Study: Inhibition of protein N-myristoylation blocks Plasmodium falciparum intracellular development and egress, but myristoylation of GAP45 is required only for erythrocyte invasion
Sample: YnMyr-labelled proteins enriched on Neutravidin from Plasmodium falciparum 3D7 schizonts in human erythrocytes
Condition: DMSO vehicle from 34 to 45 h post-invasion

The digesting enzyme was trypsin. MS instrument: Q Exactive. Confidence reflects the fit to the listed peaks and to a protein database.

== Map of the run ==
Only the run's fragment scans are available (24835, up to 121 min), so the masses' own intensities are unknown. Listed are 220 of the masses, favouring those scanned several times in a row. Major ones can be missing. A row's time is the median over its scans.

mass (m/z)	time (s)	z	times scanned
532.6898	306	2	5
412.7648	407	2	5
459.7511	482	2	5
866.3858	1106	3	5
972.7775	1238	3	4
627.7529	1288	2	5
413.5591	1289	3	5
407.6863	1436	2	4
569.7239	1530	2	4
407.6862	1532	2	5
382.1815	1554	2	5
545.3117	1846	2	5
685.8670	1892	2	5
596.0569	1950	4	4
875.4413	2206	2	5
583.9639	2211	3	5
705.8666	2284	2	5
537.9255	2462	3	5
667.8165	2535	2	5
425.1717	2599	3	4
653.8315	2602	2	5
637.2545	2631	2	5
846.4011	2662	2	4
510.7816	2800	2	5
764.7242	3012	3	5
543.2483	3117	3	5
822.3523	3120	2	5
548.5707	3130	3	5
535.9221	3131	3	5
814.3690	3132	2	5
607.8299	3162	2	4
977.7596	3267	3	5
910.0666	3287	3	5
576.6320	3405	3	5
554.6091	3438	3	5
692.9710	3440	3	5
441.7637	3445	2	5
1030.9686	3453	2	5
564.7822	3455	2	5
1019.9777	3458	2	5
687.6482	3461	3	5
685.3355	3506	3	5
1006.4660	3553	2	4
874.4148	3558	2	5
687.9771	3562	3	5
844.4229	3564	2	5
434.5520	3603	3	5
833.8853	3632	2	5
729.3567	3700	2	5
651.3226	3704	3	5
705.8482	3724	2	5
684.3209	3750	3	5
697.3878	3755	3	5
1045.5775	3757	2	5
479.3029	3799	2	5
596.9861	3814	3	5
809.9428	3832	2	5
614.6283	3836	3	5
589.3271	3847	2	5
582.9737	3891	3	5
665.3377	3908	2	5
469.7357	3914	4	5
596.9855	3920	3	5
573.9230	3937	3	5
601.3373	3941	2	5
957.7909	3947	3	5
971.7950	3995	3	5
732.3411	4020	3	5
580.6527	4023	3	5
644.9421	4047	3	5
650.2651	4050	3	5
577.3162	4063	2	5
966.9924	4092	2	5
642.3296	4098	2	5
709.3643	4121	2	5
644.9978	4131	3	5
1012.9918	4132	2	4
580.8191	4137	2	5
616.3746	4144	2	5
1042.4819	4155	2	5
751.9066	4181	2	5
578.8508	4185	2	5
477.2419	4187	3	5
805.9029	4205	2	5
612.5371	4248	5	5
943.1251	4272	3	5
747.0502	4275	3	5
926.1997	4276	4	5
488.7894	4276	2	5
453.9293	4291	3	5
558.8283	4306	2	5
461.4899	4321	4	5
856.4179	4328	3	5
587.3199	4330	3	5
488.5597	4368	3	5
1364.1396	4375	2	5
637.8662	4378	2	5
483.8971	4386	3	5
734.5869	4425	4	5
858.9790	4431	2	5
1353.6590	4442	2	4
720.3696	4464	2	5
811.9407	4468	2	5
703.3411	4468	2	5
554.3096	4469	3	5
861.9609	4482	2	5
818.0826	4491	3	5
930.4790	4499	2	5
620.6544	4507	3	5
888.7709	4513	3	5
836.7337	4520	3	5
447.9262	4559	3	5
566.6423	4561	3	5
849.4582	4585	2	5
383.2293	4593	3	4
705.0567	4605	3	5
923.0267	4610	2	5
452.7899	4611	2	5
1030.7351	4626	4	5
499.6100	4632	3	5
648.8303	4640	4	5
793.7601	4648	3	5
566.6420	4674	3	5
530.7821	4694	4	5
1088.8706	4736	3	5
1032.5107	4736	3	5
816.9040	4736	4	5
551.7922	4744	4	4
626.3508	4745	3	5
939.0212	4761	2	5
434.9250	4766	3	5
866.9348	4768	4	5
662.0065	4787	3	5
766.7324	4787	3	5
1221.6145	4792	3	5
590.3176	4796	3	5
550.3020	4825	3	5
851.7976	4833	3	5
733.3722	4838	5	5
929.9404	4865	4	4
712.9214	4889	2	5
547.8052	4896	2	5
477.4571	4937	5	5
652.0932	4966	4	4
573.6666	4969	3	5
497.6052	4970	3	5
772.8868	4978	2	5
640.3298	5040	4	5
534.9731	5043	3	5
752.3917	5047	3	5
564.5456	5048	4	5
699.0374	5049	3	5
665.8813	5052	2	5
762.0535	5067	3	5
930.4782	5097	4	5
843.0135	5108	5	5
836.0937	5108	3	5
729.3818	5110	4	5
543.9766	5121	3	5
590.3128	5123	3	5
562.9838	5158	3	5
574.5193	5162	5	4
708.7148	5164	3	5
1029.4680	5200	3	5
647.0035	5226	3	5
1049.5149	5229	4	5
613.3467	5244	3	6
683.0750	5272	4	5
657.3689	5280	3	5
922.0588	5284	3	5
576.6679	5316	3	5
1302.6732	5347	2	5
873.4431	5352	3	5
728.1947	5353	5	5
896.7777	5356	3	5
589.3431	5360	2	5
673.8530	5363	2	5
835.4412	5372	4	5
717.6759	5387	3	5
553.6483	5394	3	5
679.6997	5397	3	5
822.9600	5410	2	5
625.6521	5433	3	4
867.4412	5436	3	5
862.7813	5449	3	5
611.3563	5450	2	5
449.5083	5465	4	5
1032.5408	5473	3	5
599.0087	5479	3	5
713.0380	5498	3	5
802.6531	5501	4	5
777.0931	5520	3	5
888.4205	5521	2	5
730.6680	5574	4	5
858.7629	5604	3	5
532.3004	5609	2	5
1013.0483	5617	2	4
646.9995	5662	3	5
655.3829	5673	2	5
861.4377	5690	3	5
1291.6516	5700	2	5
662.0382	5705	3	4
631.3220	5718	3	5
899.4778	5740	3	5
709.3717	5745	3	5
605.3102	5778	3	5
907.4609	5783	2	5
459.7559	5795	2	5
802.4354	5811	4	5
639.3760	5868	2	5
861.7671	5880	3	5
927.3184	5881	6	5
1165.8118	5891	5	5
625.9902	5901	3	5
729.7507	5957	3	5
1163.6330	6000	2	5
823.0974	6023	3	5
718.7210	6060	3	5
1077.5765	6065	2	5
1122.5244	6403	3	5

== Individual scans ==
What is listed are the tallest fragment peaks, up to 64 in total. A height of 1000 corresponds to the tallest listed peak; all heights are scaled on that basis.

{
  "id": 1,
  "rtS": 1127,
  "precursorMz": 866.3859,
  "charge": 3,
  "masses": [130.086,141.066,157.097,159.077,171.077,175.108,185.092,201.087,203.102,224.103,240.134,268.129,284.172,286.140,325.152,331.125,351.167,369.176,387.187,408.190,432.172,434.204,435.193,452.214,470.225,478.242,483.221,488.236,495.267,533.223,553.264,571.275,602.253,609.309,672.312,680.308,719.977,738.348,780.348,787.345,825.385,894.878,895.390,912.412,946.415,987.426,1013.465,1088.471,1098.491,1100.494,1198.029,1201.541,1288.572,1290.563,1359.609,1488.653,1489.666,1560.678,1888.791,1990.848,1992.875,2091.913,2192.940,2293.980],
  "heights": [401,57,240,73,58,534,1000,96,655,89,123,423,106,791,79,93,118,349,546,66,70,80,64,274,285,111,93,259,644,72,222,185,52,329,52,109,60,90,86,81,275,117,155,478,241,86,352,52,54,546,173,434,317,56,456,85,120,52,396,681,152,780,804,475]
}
Marked peaks:
| m/z | ion |
|---|---|
| 284.172 | y2 |
| 495.267 | y4 |
| 609.309 | y5 |
| 738.348 | y6 |
| 825.385 | y7 |
| 912.412 | y8 |
| 1013.465 | y9 |
| 1100.494 | y10 |
| 1201.541 | y11 |
| 1288.572 | y12 |
| 1359.609 | y13 |
| 680.308 | y13++ |
| 1488.653 | y14 |
| 780.348 | y15++ |
| 894.878 | y17++ |
| 1990.848 | y19 |
| 2091.913 | y20 |
| 2192.940 | y21 |
| 2293.980 | y22 |
| 1198.029 | y23++ |
| 203.102 | b2 |
| 130.086 | y1-NH3 |
| 478.242 | y4-NH3 |
| 895.390 | y8-NH3 |
| 987.426 | y19-NH3++ |
| 1088.471 | y21-NH3++ |
| 185.092 | b2-H2O |
| 286.140 | b3-H2O |
| 387.187 | b4-H2O |
| 488.236 | b5-H2O |
| 175.108 | a2 |
| 141.066 | int. AS-H2O |
| 159.077 | int. AS |
| 201.087 | int. AE |
| 331.125 | int. TND |
| 432.172 | int. TTND |
| 1489.666 | y14 isotope |
Candidate peptides:
1. TTTTTTTTNDAEASTSTSSENPNHK - secure
Source protein: Merozoite surface protein 2 (MSP2, P50498)

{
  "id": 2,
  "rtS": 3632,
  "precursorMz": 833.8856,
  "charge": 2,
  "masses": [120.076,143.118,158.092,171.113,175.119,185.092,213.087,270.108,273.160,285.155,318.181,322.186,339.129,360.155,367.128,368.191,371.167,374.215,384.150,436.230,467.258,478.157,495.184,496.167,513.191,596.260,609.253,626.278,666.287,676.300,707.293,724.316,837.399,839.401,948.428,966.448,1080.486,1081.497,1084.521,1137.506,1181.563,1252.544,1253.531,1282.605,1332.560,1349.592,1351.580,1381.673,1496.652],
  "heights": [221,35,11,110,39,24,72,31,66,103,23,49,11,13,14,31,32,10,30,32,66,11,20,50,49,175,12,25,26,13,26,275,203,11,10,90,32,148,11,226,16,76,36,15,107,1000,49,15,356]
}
Marked peaks:
| m/z | ion |
|---|---|
| 175.119 | y1 |
| 322.186 | y2 |
| 436.230 | y3 |
| 596.260 | y4 |
| 724.316 | y5 |
| 837.399 | y6 |
| 966.448 | y7 |
| 1080.486 | y8 |
| 1137.506 | y9 |
| 1252.544 | y10 |
| 1349.592 | y11 |
| 1496.652 | y12 |
| 171.113 | b2 |
| 318.181 | b3 |
| 158.092 | y1-NH3 |
| 707.293 | y5-NH3 |
| 948.428 | y7-H2O |
| 1332.560 | y11-NH3 |
| 666.287 | y11-H2O++ |
| 143.118 | a2 |
| 185.092 | int. PD-CO |
| 213.087 | int. PD |
| 270.108 | int. PDG |
| 360.155 | int. FPD |
| 384.150 | int. PDGN |
| 513.191 | int. PDGNE |
| 626.278 | int. PDGNEI |
Candidate peptides:
1. VAFPDGNEIQC[Carbamidomethyl]NFR - secure
Source protein: Inner membrane complex sub-compartment protein 3 (PF3D7_1460600, Q8IKM6)

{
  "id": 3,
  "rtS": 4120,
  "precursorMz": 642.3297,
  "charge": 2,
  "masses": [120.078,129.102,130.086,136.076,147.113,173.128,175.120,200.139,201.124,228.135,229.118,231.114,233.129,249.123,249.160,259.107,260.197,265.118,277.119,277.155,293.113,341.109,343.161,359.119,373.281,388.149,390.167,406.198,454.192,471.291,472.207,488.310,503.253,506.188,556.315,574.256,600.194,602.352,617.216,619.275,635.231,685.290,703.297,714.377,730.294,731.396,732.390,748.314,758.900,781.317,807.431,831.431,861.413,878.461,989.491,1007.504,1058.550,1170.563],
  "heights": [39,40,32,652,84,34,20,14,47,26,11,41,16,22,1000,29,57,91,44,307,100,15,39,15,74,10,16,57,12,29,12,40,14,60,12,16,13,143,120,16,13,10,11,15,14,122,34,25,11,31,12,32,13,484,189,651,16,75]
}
Marked peaks:
| m/z | ion |
|---|---|
| 147.113 | y1 |
| 260.197 | y2 |
| 373.281 | y3 |
| 488.310 | y4 |
| 602.352 | y5 |
| 731.396 | y6 |
| 878.461 | y7 |
| 1007.504 | y8 |
| 1170.563 | y9 |
| 277.155 | b2 |
| 406.198 | b3 |
| 129.102 | y1-H2O |
| 130.086 | y1-NH3 |
| 989.491 | y8-H2O |
| 249.160 | a2 |
| 201.124 | int. DL-CO |
| 229.118 | int. DL |
| 249.123 | int. EF-CO |
| 259.107 | int. EF-H2O |
| 265.118 | int. YE-CO |
| 277.119 | int. EF |
| 293.113 | int. YE |
| 341.109 | int. END-H2O |
| 343.161 | int. NDL |
| 359.119 | int. END |
| 472.207 | int. ENDL |
| 506.188 | int. FEND |
| 136.076 | immonium Y |
Candidate peptides:
1. LYEFENDLLK - secure
Source protein: Rhoptry-associated protein 1 (PF3D7_1410400, Q8ILZ1)

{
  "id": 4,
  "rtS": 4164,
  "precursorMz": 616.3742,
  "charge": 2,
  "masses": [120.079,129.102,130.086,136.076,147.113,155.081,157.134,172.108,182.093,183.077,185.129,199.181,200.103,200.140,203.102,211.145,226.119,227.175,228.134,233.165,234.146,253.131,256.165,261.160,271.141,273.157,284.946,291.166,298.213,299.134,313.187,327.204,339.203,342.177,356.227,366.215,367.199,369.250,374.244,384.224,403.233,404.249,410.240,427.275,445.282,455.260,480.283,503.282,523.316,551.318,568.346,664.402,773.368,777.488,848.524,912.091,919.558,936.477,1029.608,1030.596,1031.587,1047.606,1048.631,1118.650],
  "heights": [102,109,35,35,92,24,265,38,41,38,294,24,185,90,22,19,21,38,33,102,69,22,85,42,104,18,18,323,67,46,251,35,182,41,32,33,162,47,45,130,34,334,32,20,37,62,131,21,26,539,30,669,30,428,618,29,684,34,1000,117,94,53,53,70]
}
Marked peaks:
| m/z | ion |
|---|---|
| 147.113 | y1 |
| 234.146 | y2 |
| 291.166 | y3 |
| 404.249 | y4 |
| 551.318 | y5 |
| 664.402 | y6 |
| 777.488 | y7 |
| 848.524 | y8 |
| 919.558 | y9 |
| 1118.650 | y11 |
| 185.129 | b2 |
| 313.187 | b3 |
| 384.224 | b4 |
| 455.260 | b5 |
| 568.346 | b6 |
| 129.102 | y1-H2O |
| 130.086 | y1-NH3 |
| 273.157 | y3-H2O |
| 1029.608 | y10-H2O |
| 1030.596 | y10-NH3 |
| 366.215 | b4-H2O |
| 367.199 | b4-NH3 |
| 157.134 | a2 |
| 356.227 | a4 |
| 172.108 | int. AQ-CO |
| 199.181 | int. IL-CO |
| 200.103 | int. AQ |
| 227.175 | int. IL |
| 233.165 | int. LF-CO |
| 256.165 | int. AAI |
| 261.160 | int. LF |
| 271.141 | int. AQA |
| 298.213 | int. AIL |
| 342.177 | int. AQAA |
| 369.250 | int. AAIL |
| 374.244 | int. ILF |
| 445.282 | int. AILF |
| 120.079 | immonium F |
Candidate peptides:
1. LAQAAILFIGSK - secure
Source protein: Calcium-dependent protein kinase 1 (CDPK1, P62344)

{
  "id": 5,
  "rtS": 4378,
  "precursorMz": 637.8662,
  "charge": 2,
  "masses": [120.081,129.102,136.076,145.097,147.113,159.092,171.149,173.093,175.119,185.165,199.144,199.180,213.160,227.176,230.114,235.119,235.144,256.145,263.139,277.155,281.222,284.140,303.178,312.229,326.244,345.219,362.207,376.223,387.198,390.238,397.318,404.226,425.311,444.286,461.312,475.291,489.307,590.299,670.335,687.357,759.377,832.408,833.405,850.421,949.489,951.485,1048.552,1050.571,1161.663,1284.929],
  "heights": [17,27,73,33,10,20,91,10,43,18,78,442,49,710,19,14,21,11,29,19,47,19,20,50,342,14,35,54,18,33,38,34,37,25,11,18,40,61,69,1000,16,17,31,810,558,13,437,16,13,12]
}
Marked peaks:
| m/z | ion |
|---|---|
| 175.119 | y1 |
| 303.178 | y2 |
| 404.226 | y3 |
| 590.299 | y4 |
| 687.357 | y5 |
| 850.421 | y6 |
| 949.489 | y7 |
| 1048.552 | y8 |
| 227.176 | b2 |
| 326.244 | b3 |
| 425.311 | b4 |
| 387.198 | y3-NH3 |
| 670.335 | y5-NH3 |
| 832.408 | y6-H2O |
| 199.180 | a2 |
| 397.318 | a4 |
| 171.149 | int. VV-CO |
| 185.165 | int. LV-CO |
| 199.144 | int. VV |
| 213.160 | int. LV |
| 230.114 | int. TQ |
| 235.144 | int. VY-CO |
| 256.145 | int. PW-CO |
| 263.139 | int. VY |
| 284.140 | int. PW |
| 312.229 | int. LVV |
| 362.207 | int. VVY |
| 475.291 | int. LVVY |
| 136.076 | immonium Y |
| 159.092 | immonium W |
Candidate peptides:
1. LLVVYPWTQR - secure

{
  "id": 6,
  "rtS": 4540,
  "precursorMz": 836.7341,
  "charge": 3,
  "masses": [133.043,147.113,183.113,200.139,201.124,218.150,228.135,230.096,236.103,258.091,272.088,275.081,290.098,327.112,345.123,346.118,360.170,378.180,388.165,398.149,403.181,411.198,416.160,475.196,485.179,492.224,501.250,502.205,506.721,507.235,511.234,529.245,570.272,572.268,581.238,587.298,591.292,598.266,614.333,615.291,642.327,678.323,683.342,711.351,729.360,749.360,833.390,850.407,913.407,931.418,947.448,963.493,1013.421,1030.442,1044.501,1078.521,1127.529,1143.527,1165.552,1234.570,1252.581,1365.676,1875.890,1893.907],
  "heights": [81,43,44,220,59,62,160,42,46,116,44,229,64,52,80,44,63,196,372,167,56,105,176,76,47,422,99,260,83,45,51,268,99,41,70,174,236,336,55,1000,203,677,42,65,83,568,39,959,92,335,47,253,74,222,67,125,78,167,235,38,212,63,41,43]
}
Marked peaks:
| m/z | ion |
|---|---|
| 147.113 | y1 |
| 218.150 | y2 |
| 378.180 | y3 |
| 492.224 | y4 |
| 591.292 | y5 |
| 678.323 | y6 |
| 749.360 | y7 |
| 850.407 | y8 |
| 963.493 | y9 |
| 1078.521 | y10 |
| 1165.552 | y11 |
| 1252.581 | y12 |
| 1365.676 | y13 |
| 683.342 | y13++ |
| 1893.907 | y18 |
| 947.448 | y18++ |
| 228.135 | b2 |
| 388.165 | b3 |
| 502.205 | b4 |
| 615.291 | b5 |
| 1030.442 | b9 |
| 1143.527 | b10 |
| 201.124 | y2-NH3 |
| 475.196 | y4-NH3 |
| 1234.570 | y12-H2O |
| 1875.890 | y18-H2O |
| 485.179 | b4-NH3 |
| 598.266 | b5-NH3 |
| 1013.421 | b9-NH3 |
| 200.139 | a2 |
| 360.170 | a3 |
| 587.298 | a5 |
| 230.096 | int. PC[Carbamidomethyl]-CO |
| 258.091 | int. PC[Carbamidomethyl] |
| 272.088 | int. SSD-H2O |
| 275.081 | int. C[Carbamidomethyl]N |
| 290.098 | int. SSD |
| 327.112 | int. PC[Carbamidomethyl]S-H2O |
| 345.123 | int. PC[Carbamidomethyl]S |
| 346.118 | int. NC[Carbamidomethyl]A |
| 403.181 | int. LSSD |
| 416.160 | int. PC[Carbamidomethyl]SA |
| 501.250 | int. LC[Carbamidomethyl]NI |
| 529.245 | int. PC[Carbamidomethyl]SAL |
| 642.327 | int. PC[Carbamidomethyl]SALL |
| 133.043 | immonium C(cam) |
Candidate peptides:
1. NLC[Carbamidomethyl]NIPC[Carbamidomethyl]SALLSSDITASVNC[Carbamidomethyl]AK - secure
Source protein: Lysozyme C (LYZ, P00698, Gallus gallus), a common contaminant

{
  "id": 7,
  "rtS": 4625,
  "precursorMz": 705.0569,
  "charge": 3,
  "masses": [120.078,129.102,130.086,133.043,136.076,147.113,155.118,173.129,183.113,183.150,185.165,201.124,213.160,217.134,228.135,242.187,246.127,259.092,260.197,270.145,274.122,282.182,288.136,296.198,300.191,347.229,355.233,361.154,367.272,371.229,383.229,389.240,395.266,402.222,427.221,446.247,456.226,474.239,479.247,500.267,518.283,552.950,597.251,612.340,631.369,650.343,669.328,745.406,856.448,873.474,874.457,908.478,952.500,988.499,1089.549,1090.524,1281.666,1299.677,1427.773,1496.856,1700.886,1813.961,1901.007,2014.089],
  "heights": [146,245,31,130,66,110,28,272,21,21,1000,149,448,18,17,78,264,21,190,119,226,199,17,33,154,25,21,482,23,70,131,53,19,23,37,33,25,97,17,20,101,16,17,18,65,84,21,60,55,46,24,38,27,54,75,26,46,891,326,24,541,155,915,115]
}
Marked peaks:
| m/z | ion |
|---|---|
| 147.113 | y1 |
| 260.197 | y2 |
| 389.240 | y3 |
| 518.283 | y4 |
| 631.369 | y5 |
| 745.406 | y6 |
| 873.474 | y7 |
| 988.499 | y8 |
| 1089.549 | y9 |
| 1299.677 | y11 |
| 650.343 | y11++ |
| 1427.773 | y12 |
| 1700.886 | y14 |
| 1813.961 | y15 |
| 1901.007 | y16 |
| 2014.089 | y17 |
| 213.160 | b2 |
| 300.191 | b3 |
| 129.102 | y1-H2O |
| 130.086 | y1-NH3 |
| 242.187 | y2-H2O |
| 371.229 | y3-H2O |
| 500.267 | y4-H2O |
| 856.448 | y7-NH3 |
| 1281.666 | y11-H2O |
| 282.182 | b3-H2O |
| 395.266 | b4-H2O |
| 612.340 | b11-NH3++ |
| 185.165 | a2 |
| 173.129 | int. LS-CO |
| 183.113 | int. LS-H2O |
| 201.124 | int. LS |
| 228.135 | int. NI |
| 246.127 | int. IC[Carbamidomethyl]-CO |
| 259.092 | int. EE |
| 274.122 | int. IC[Carbamidomethyl] |
| 361.154 | int. SIC[Carbamidomethyl] |
| 427.221 | int. PLTD |
| 474.239 | int. LSIC[Carbamidomethyl] |
| 133.043 | immonium C(cam) |
Candidate peptides:
1. VLSIC[Carbamidomethyl]IKPLTDQNIEELK - secure
Source protein: P-type sodium-transporting ATPase4 (ATP4, A0A143ZZK9)

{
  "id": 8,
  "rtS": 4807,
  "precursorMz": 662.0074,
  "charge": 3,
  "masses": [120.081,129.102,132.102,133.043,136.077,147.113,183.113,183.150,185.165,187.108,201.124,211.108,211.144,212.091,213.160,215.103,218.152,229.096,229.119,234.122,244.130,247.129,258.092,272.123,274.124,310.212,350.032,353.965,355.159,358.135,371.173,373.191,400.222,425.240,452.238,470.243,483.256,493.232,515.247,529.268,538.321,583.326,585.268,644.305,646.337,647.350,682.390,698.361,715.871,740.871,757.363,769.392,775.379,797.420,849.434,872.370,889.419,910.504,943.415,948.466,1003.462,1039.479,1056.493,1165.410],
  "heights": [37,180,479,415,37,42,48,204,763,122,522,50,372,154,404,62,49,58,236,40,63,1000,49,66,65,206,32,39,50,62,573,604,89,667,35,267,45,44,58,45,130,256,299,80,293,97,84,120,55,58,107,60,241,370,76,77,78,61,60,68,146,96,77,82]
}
Marked peaks:
| m/z | ion |
|---|---|
| 132.102 | y1 |
| 247.129 | y2 |
| 646.337 | y6 |
| 775.379 | y7 |
| 889.419 | y8 |
| 1003.462 | y9 |
| 213.160 | b2 |
| 373.191 | b3 |
| 470.243 | b4 |
| 583.326 | b5 |
| 682.390 | b6 |
| 797.420 | b7 |
| 910.504 | b8 |
| 229.119 | y2-H2O |
| 757.363 | y7-H2O |
| 493.232 | y9-H2O++ |
| 1056.493 | y10-H2O |
| 452.238 | b4-H2O |
| 185.165 | a2 |
| 183.150 | int. PL-CO |
| 187.108 | int. VD-CO |
| 211.144 | int. PL |
| 215.103 | int. VD |
| 244.130 | int. KD |
| 258.092 | int. C[Carbamidomethyl]P |
| 272.123 | int. DGV |
| 274.124 | int. IC[Carbamidomethyl] |
| 310.212 | int. PLV |
| 358.135 | int. NNE |
| 371.173 | int. IC[Carbamidomethyl]P |
| 425.240 | int. PLVD |
| 538.321 | int. PLVDL |
| 133.043 | immonium C(cam) |
Candidate peptides:
1. VIC[Carbamidomethyl]PLVDLANNEKDGVDL - secure
Source protein: Aquaglyceroporin (AQP, Q8II36)

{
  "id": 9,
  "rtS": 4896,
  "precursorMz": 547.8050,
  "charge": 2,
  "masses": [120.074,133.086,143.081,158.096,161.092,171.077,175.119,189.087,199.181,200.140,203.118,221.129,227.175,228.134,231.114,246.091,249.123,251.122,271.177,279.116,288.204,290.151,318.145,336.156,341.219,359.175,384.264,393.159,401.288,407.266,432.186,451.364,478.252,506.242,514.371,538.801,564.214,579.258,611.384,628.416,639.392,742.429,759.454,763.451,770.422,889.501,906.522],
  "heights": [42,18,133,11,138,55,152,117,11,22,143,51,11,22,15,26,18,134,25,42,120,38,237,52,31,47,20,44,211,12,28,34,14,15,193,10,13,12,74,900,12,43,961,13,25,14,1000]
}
Marked peaks:
| m/z | ion |
|---|---|
| 175.119 | y1 |
| 288.204 | y2 |
| 401.288 | y3 |
| 514.371 | y4 |
| 628.416 | y5 |
| 759.454 | y6 |
| 906.522 | y7 |
| 189.087 | b2 |
| 336.156 | b3 |
| 271.177 | y2-NH3 |
| 384.264 | y3-NH3 |
| 611.384 | y5-NH3 |
| 742.429 | y6-NH3 |
| 889.501 | y7-NH3 |
| 171.077 | b2-H2O |
| 318.145 | b3-H2O |
| 564.214 | b5-NH3 |
| 161.092 | a2 |
| 538.801 | precursor-H2O++ |
| 199.181 | int. LL-CO |
| 200.140 | int. NL-CO |
| 221.129 | int. TF-CO |
| 227.175 | int. LL |
| 228.134 | int. NL |
| 231.114 | int. TF-H2O |
| 246.091 | int. MN |
| 249.123 | int. TF |
| 251.122 | int. FM-CO |
| 279.116 | int. FM |
| 341.219 | int. NLL |
| 359.175 | int. MNL |
| 393.159 | int. FMN |
| 506.242 | int. FMNL |
Candidate peptides:
1. STFMNLLLR - secure
Source protein: Multidrug resistance protein 1 (PF3D7_0523000, Q7K6A5)

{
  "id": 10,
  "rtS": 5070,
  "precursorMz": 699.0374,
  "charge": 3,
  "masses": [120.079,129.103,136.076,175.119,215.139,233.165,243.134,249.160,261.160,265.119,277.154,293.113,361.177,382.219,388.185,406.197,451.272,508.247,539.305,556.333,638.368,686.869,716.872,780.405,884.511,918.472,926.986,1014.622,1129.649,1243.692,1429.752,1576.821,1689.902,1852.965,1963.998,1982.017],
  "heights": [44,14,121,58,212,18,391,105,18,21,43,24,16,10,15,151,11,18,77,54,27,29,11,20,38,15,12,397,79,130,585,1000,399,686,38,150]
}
Marked peaks:
| m/z | ion |
|---|---|
| 175.119 | y1 |
| 556.333 | y4 |
| 451.272 | y7++ |
| 1014.622 | y8 |
| 1129.649 | y9 |
| 1243.692 | y10 |
| 686.869 | y11++ |
| 1429.752 | y12 |
| 1576.821 | y13 |
| 1689.902 | y14 |
| 1852.965 | y15 |
| 926.986 | y15++ |
| 1982.017 | y16 |
| 243.134 | b2 |
| 406.197 | b3 |
| 539.305 | y4-NH3 |
| 638.368 | y5-NH3 |
| 884.511 | y7-NH3 |
| 780.405 | y13-NH3++ |
| 918.472 | y15-NH3++ |
| 1963.998 | y16-H2O |
| 388.185 | b3-H2O |
| 215.139 | a2 |
| 233.165 | int. LF-CO |
| 249.160 | int. YL-CO |
| 261.160 | int. LF |
| 265.119 | int. EY-CO |
| 277.154 | int. YL |
| 293.113 | int. EY |
| 382.219 | int. PQR |
| 120.079 | immonium F |
| 136.076 | immonium Y |
Candidate peptides:
1. IEYLFGENDIFVVPQRR - secure
Source protein: Merozoite surface protein P92 (PF92, Q8ID66)

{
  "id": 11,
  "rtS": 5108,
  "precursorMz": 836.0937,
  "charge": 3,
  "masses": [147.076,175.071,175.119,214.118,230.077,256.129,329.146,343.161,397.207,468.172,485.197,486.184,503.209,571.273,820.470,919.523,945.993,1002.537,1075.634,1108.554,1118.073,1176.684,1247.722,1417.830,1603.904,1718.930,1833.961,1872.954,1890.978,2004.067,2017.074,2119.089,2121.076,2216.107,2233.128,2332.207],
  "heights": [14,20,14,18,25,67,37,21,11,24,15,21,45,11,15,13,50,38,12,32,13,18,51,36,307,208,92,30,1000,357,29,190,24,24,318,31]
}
Marked peaks:
| m/z | ion |
|---|---|
| 175.119 | y1 |
| 820.470 | y7 |
| 1075.634 | y9 |
| 1176.684 | y10 |
| 1247.722 | y11 |
| 1417.830 | y12 |
| 1603.904 | y13 |
| 1718.930 | y14 |
| 1833.961 | y15 |
| 1890.978 | y16 |
| 945.993 | y16++ |
| 2004.067 | y17 |
| 1002.537 | y17++ |
| 2119.089 | y18 |
| 2233.128 | y19 |
| 2332.207 | y20 |
| 175.071 | b2 |
| 503.209 | b5 |
| 1872.954 | y16-H2O |
| 2216.107 | y19-NH3 |
| 1108.554 | y19-NH3++ |
| 256.129 | b3-H2O |
| 485.197 | b5-H2O |
| 486.184 | b5-NH3 |
| 147.076 | a2 |
| 214.118 | int. VN |
| 230.077 | int. ND |
| 329.146 | int. VND |
| 343.161 | int. NDI |
Candidate peptides:
1. SSVNDIGDDWK[Acetyl]ATRVGINIFTR - favoured
Source protein: Avidin (AVD, P02701, Gallus gallus), a common contaminant, if the peptide is right

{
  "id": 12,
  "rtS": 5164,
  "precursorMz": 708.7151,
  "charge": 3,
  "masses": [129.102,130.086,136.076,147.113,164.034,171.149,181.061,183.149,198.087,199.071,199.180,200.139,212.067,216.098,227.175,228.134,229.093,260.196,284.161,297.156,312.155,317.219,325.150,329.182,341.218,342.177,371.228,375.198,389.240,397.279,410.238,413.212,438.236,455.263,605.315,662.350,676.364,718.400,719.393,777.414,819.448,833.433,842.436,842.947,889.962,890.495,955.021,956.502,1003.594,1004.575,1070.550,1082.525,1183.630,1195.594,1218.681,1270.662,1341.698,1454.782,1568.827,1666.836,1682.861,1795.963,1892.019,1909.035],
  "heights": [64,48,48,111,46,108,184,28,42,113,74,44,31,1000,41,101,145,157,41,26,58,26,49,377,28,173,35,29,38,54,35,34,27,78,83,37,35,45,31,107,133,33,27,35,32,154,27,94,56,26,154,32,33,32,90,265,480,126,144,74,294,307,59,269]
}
Marked peaks:
| m/z | ion |
|---|---|
| 147.113 | y1 |
| 260.196 | y2 |
| 389.240 | y3 |
| 605.315 | y5 |
| 718.400 | y6 |
| 819.448 | y7 |
| 956.502 | y8 |
| 1070.550 | y9 |
| 1183.630 | y10 |
| 1270.662 | y11 |
| 1341.698 | y12 |
| 1454.782 | y13 |
| 1568.827 | y14 |
| 1682.861 | y15 |
| 1795.963 | y16 |
| 1909.035 | y17 |
| 955.021 | y17++ |
| 216.098 | b2 |
| 329.182 | b3 |
| 129.102 | y1-H2O |
| 130.086 | y1-NH3 |
| 371.228 | y3-H2O |
| 662.350 | y12-H2O++ |
| 833.433 | y15-NH3++ |
| 889.962 | y16-NH3++ |
| 1892.019 | y17-NH3 |
| 198.087 | b2-H2O |
| 199.071 | b2-NH3 |
| 312.155 | b3-NH3 |
| 199.180 | int. LL-CO |
| 200.139 | int. LN-CO |
| 227.175 | int. LL |
| 228.134 | int. LN |
| 229.093 | int. NN |
| 341.218 | int. LLN |
| 342.177 | int. LNN |
| 413.212 | int. NNIA |
| 455.263 | int. LLNN |
Candidate peptides:
1. SQLLNNIASLNHTLSEEIK - secure
Source protein: Apical merozoite protein (PF3D7_0419700, Q8I1P1)

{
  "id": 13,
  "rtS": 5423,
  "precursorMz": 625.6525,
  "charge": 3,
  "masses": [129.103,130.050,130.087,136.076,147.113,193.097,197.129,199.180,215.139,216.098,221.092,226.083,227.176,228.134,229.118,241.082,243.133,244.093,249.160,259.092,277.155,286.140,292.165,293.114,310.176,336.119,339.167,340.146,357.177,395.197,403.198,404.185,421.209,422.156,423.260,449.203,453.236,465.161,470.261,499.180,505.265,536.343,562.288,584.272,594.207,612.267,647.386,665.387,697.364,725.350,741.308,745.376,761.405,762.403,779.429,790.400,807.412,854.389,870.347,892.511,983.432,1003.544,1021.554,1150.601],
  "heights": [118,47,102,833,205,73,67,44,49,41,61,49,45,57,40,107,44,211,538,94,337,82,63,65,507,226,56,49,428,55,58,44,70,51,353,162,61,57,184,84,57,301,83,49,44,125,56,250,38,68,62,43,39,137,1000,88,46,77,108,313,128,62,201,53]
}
Marked peaks:
| m/z | ion |
|---|---|
| 147.113 | y1 |
| 310.176 | y2 |
| 423.260 | y3 |
| 536.343 | y4 |
| 665.387 | y5 |
| 779.429 | y6 |
| 892.511 | y7 |
| 1021.554 | y8 |
| 1150.601 | y9 |
| 277.155 | b2 |
| 505.265 | b4 |
| 562.288 | b5 |
| 725.350 | b6 |
| 854.389 | b7 |
| 983.432 | b8 |
| 129.103 | y1-H2O |
| 130.087 | y1-NH3 |
| 292.165 | y2-H2O |
| 762.403 | y6-NH3 |
| 1003.544 | y8-H2O |
| 249.160 | a2 |
| 193.097 | int. GY-CO |
| 199.180 | int. LI-CO |
| 215.139 | int. EI-CO |
| 216.098 | int. NE-CO |
| 221.092 | int. GY |
| 226.083 | int. NE-H2O |
| 227.176 | int. LI |
| 228.134 | int. IN |
| 229.118 | int. ID |
| 241.082 | int. EE-H2O |
| 243.133 | int. EI |
| 244.093 | int. NE |
| 259.092 | int. EE |
| 286.140 | int. IDG |
| 293.114 | int. YE |
| 336.119 | int. DGY |
| 339.167 | int. EIN-H2O |
| 357.177 | int. EIN |
| 422.156 | int. YEE |
| 449.203 | int. IDGY |
| 465.161 | int. DGYE |
| 470.261 | int. INEL |
| 136.076 | immonium Y |
Candidate peptides:
1. YLIDGYEEINELLYK - secure
Source protein: Merozoite surface protein 1 (MSP1, Q8I0U8)

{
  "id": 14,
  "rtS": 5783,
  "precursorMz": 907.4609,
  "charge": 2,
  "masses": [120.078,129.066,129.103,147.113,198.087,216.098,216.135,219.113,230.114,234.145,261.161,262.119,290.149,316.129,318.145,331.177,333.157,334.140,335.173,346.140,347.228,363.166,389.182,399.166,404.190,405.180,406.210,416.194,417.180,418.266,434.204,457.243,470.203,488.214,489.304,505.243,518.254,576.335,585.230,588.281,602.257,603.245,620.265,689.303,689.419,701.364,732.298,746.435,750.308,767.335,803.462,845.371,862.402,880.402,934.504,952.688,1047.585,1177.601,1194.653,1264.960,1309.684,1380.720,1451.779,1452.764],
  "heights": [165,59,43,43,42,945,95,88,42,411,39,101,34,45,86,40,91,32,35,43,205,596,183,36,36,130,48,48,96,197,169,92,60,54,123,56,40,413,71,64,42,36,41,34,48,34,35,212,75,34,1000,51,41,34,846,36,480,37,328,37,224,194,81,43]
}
Marked peaks:
| m/z | ion |
|---|---|
| 147.113 | y1 |
| 234.145 | y2 |
| 347.228 | y3 |
| 418.266 | y4 |
| 489.304 | y5 |
| 576.335 | y6 |
| 689.419 | y7 |
| 746.435 | y8 |
| 803.462 | y9 |
| 934.504 | y10 |
| 1047.585 | y11 |
| 1194.653 | y12 |
| 1309.684 | y13 |
| 1380.720 | y14 |
| 216.098 | b2 |
| 363.166 | b3 |
| 434.204 | b4 |
| 505.243 | b5 |
| 620.265 | b6 |
| 767.335 | b7 |
| 129.103 | y1-H2O |
| 216.135 | y2-H2O |
| 198.087 | b2-H2O |
| 346.140 | b3-NH3 |
| 416.194 | b4-H2O |
| 417.180 | b4-NH3 |
| 488.214 | b5-NH3 |
| 602.257 | b6-H2O |
| 603.245 | b6-NH3 |
| 750.308 | b7-NH3 |
| 862.402 | b8-H2O |
| 335.173 | a3 |
| 406.210 | a4 |
| 219.113 | int. FA |
| 230.114 | int. SAA |
| 261.161 | int. FL |
| 262.119 | int. NF |
| 290.149 | int. FAA |
| 333.157 | int. NFA |
| 334.140 | int. ADF |
| 404.190 | int. NFAA |
| 405.180 | int. FAAD |
| 120.078 | immonium F |
Candidate peptides:
1. TNFAADFLMGGISAAISK - secure
Source protein: ADP/ATP translocase (PF3D7_1037300, Q8IJ34)

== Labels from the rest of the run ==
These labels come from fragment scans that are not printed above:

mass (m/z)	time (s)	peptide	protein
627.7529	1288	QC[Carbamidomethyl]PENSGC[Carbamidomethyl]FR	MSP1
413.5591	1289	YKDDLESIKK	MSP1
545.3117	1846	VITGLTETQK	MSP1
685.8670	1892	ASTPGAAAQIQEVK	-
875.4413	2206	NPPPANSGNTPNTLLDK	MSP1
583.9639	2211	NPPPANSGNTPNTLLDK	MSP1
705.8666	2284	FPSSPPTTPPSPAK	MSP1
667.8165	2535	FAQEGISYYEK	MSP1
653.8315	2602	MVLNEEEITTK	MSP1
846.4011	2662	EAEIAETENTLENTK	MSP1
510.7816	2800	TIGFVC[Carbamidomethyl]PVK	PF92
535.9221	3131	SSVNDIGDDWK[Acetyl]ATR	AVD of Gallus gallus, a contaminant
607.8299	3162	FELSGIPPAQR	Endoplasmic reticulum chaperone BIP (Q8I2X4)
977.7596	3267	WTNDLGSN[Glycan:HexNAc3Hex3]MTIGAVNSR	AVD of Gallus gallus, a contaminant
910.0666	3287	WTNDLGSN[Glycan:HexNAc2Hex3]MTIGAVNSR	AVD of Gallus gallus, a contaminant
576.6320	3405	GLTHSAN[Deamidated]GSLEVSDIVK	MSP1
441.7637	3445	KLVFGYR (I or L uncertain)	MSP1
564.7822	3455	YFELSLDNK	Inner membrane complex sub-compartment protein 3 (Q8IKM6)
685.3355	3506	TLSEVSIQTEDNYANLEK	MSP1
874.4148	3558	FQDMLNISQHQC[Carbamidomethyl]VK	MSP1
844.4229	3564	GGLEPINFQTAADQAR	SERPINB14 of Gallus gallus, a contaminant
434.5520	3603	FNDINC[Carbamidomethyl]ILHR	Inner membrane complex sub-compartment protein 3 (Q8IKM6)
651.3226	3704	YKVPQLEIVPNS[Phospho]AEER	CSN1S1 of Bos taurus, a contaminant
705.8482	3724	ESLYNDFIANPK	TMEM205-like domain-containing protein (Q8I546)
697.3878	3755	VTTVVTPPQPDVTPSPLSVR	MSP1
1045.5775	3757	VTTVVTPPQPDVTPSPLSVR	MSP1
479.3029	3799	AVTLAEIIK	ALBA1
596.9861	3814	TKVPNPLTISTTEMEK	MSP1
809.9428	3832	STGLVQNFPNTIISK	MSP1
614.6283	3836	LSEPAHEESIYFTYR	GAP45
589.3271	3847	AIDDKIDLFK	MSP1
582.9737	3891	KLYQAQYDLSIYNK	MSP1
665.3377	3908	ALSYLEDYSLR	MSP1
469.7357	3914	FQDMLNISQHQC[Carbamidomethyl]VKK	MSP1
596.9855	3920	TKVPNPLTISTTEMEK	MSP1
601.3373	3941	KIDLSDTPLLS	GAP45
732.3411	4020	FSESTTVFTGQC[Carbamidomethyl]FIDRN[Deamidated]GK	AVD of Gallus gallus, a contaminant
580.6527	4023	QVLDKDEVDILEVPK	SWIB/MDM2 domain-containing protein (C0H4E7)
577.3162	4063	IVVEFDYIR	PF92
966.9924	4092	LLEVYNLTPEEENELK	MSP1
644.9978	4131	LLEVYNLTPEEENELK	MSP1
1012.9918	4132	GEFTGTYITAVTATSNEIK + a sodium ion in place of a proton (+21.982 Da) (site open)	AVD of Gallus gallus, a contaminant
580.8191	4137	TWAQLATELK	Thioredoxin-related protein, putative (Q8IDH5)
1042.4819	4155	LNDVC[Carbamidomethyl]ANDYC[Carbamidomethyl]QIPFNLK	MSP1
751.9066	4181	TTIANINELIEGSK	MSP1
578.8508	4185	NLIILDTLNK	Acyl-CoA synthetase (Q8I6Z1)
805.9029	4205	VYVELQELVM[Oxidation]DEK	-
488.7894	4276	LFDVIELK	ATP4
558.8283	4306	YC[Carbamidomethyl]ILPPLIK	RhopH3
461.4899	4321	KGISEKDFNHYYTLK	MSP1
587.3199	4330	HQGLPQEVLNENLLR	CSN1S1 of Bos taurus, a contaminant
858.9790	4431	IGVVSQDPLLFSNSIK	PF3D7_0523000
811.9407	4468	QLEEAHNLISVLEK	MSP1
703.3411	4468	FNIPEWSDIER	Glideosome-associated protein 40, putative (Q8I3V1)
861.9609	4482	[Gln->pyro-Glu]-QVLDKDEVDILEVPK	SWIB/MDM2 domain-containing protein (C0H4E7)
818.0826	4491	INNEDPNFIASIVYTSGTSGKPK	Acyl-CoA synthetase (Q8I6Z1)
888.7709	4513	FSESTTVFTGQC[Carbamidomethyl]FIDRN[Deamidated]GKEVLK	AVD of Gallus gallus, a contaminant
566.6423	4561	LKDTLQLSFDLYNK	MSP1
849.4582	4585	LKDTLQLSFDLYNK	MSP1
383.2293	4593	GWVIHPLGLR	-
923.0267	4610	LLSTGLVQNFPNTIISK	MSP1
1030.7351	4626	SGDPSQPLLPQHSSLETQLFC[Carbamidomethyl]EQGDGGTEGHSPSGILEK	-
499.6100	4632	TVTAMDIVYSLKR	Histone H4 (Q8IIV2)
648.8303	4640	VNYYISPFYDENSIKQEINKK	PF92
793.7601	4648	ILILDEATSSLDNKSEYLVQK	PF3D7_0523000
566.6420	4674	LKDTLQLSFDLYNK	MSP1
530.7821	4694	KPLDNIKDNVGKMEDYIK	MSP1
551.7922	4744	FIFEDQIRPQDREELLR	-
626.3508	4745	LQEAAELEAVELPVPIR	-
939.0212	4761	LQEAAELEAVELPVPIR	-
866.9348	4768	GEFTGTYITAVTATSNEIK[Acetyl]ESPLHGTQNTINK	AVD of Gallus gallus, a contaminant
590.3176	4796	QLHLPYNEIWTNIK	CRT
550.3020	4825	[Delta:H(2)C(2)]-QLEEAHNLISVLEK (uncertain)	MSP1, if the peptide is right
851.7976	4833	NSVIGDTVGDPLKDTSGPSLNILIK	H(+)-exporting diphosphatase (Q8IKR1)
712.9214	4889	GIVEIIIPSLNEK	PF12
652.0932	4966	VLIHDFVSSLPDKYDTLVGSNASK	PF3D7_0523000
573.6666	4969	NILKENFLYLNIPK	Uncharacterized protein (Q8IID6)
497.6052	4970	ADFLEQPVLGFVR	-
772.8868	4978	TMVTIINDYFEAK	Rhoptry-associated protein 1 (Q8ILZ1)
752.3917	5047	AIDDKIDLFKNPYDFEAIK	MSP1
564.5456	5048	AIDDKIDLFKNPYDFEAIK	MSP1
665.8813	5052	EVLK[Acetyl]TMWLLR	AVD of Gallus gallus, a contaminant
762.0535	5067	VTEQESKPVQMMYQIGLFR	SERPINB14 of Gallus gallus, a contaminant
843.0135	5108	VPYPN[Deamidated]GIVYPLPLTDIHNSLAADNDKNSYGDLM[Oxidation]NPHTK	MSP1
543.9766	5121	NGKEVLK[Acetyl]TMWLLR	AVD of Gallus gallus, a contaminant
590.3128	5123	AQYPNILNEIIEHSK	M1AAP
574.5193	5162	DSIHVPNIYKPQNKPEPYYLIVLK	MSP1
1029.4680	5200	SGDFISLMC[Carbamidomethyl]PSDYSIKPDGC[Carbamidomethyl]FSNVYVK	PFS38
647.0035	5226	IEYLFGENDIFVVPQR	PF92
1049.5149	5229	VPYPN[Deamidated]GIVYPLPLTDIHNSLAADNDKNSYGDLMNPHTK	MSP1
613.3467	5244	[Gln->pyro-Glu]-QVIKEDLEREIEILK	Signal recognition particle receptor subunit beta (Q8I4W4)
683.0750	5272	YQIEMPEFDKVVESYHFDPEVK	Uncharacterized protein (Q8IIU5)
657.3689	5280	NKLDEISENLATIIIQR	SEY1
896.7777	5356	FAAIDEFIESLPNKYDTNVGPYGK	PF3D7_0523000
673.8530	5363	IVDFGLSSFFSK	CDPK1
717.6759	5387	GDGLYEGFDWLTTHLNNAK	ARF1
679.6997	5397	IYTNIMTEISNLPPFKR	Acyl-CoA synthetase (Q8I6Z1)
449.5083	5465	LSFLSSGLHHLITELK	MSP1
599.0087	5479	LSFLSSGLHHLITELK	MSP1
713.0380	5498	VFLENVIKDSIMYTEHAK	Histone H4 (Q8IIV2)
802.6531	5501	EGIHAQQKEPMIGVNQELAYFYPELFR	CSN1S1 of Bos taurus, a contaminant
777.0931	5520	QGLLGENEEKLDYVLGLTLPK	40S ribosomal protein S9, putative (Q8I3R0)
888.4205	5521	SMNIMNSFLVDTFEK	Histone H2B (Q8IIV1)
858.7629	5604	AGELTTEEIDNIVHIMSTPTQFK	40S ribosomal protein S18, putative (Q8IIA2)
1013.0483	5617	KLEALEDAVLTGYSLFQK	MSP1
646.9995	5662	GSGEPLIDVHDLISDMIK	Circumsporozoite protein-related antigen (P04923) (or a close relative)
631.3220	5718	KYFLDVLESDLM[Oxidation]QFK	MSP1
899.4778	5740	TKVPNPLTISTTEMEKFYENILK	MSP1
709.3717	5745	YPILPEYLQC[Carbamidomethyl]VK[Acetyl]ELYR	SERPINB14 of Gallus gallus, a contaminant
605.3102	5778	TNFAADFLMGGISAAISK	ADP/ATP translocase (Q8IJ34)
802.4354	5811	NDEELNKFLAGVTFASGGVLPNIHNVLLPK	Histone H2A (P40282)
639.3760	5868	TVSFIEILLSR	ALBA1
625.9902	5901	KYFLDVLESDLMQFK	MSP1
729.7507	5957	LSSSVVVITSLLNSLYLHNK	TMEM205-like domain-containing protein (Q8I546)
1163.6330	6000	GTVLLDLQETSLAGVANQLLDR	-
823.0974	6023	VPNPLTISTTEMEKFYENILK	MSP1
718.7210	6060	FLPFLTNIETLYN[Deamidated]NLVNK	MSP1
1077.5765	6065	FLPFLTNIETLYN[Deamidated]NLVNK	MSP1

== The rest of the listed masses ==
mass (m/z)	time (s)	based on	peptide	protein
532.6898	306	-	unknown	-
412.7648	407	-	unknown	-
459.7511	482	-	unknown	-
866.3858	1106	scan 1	TTTTTTTTNDAEASTSTSSENPNHK	MSP2
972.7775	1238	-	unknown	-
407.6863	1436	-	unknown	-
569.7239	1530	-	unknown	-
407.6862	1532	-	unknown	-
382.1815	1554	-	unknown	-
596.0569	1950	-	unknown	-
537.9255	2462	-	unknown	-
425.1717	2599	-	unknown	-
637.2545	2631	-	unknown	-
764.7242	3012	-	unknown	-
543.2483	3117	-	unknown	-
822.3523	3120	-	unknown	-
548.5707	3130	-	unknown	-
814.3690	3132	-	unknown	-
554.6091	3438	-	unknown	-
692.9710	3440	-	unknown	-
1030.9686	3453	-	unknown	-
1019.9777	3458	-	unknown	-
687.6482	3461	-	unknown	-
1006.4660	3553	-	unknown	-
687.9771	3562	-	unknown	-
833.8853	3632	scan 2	VAFPDGNEIQC[Carbamidomethyl]NFR	Inner membrane complex sub-compartment protein 3 (Q8IKM6)
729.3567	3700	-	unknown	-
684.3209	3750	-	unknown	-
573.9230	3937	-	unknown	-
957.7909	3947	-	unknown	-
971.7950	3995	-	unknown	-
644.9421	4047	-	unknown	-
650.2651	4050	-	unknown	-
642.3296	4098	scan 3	LYEFENDLLK	Rhoptry-associated protein 1 (Q8ILZ1)
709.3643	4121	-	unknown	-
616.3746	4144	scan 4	LAQAAILFIGSK	CDPK1
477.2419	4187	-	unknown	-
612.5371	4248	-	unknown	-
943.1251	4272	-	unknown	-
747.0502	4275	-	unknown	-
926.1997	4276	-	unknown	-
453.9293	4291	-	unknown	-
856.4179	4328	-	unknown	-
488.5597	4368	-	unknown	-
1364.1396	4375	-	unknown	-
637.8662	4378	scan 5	LLVVYPWTQR	-
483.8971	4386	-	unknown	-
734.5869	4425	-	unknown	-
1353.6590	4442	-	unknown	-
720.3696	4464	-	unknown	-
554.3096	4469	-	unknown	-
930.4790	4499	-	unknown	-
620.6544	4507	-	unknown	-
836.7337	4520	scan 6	NLC[Carbamidomethyl]NIPC[Carbamidomethyl]SALLSSDITASVNC[Carbamidomethyl]AK	LYZ of Gallus gallus, a contaminant
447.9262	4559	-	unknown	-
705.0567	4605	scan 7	VLSIC[Carbamidomethyl]IKPLTDQNIEELK	ATP4
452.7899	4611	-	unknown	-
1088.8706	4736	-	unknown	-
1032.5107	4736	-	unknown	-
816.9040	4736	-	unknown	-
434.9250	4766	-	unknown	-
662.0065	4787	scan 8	VIC[Carbamidomethyl]PLVDLANNEKDGVDL	AQP
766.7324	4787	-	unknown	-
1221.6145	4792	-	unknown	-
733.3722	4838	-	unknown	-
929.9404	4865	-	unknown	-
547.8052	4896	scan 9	STFMNLLLR	PF3D7_0523000
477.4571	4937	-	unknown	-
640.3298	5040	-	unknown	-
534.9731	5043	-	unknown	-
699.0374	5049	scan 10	IEYLFGENDIFVVPQRR	PF92
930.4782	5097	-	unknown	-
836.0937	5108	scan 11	SSVNDIGDDWK[Acetyl]ATRVGINIFTR (uncertain)	AVD of Gallus gallus, a contaminant, if the peptide is right
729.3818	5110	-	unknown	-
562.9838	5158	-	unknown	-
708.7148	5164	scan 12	SQLLNNIASLNHTLSEEIK	Apical merozoite protein (Q8I1P1)
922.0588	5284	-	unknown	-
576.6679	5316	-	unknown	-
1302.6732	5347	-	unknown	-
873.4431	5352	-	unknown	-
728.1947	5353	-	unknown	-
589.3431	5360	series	likely a PEG-type polymer or detergent, in a series 44.026 Da apart in neutral mass	-
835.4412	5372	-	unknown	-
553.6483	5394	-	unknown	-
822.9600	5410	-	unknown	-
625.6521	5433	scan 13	YLIDGYEEINELLYK	MSP1
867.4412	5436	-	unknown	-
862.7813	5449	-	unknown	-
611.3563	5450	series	likely a PEG-type polymer or detergent, in a series 44.026 Da apart in neutral mass	-
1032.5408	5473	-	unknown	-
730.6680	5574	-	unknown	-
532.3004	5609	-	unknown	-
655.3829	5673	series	likely a PEG-type polymer or detergent, in a series 44.026 Da apart in neutral mass	-
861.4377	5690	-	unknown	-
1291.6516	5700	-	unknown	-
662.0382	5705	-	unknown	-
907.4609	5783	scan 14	TNFAADFLMGGISAAISK	ADP/ATP translocase (Q8IJ34)
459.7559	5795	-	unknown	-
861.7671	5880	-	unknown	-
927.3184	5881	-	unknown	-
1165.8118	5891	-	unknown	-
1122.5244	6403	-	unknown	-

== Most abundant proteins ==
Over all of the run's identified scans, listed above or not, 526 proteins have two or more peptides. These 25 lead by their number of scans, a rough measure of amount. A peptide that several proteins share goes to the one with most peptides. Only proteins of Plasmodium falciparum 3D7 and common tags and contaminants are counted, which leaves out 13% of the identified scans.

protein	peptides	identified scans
Merozoite surface protein 1 (MSP1, Q8I0U8)	229	1804
Avidin (AVD, P02701, Gallus gallus), a common contaminant	33	710
Merozoite surface protein P92 (PF92, Q8ID66)	42	191
Rhoptry-associated protein 1 (PF3D7_1410400, Q8ILZ1)	42	125
Ovalbumin (SERPINB14, P01012, Gallus gallus), a common contaminant	20	105
Multidrug resistance protein 1 (PF3D7_0523000, Q7K6A5)	49	101
Endoplasmic reticulum chaperone BIP (PF3D7_0917900, Q8I2X4)	40	100
P-type sodium-transporting ATPase4 (ATP4, A0A143ZZK9)	48	90
Acyl-CoA synthetase (PF3D7_0731600, Q8I6Z1)	31	83
High molecular weight rhoptry protein 2 (RhopH2, C0H571)	50	80
Heat shock 70 kDa protein (P11144)	42	79
Alpha-S1-casein (CSN1S1, P02662, Bos taurus), a common contaminant	12	76
High molecular weight rhoptry protein 3 (RhopH3, Q8I395)	36	68
Calcium-dependent protein kinase 1 (CDPK1, P62344)	30	68
Heat shock protein 60 (PF3D7_1015600, Q8IJN9)	34	66
Heat shock protein 70 (PF3D7_1134000, Q8II24)	35	65
Myosin-A (MyoA, Q8IDR3)	33	62
Inner membrane complex sub-compartment protein 3 (PF3D7_1460600, Q8IKM6)	10	62
Histone H4 (PF3D7_1105000, Q8IIV2)	12	60
ATP synthase subunit beta (PF3D7_1235700, Q8I0V2)	25	58
Lysozyme C (LYZ, P00698, Gallus gallus), a common contaminant	13	58
ADP/ATP translocase (PF3D7_1037300, Q8IJ34)	16	55
P-type Ca(2+) transporter (serca, E1CD50)	35	52
TMEM205-like domain-containing protein (PF3D7_1237700, Q8I546)	11	50
Merozoite surface protein 2 (MSP2, P50498)	10	50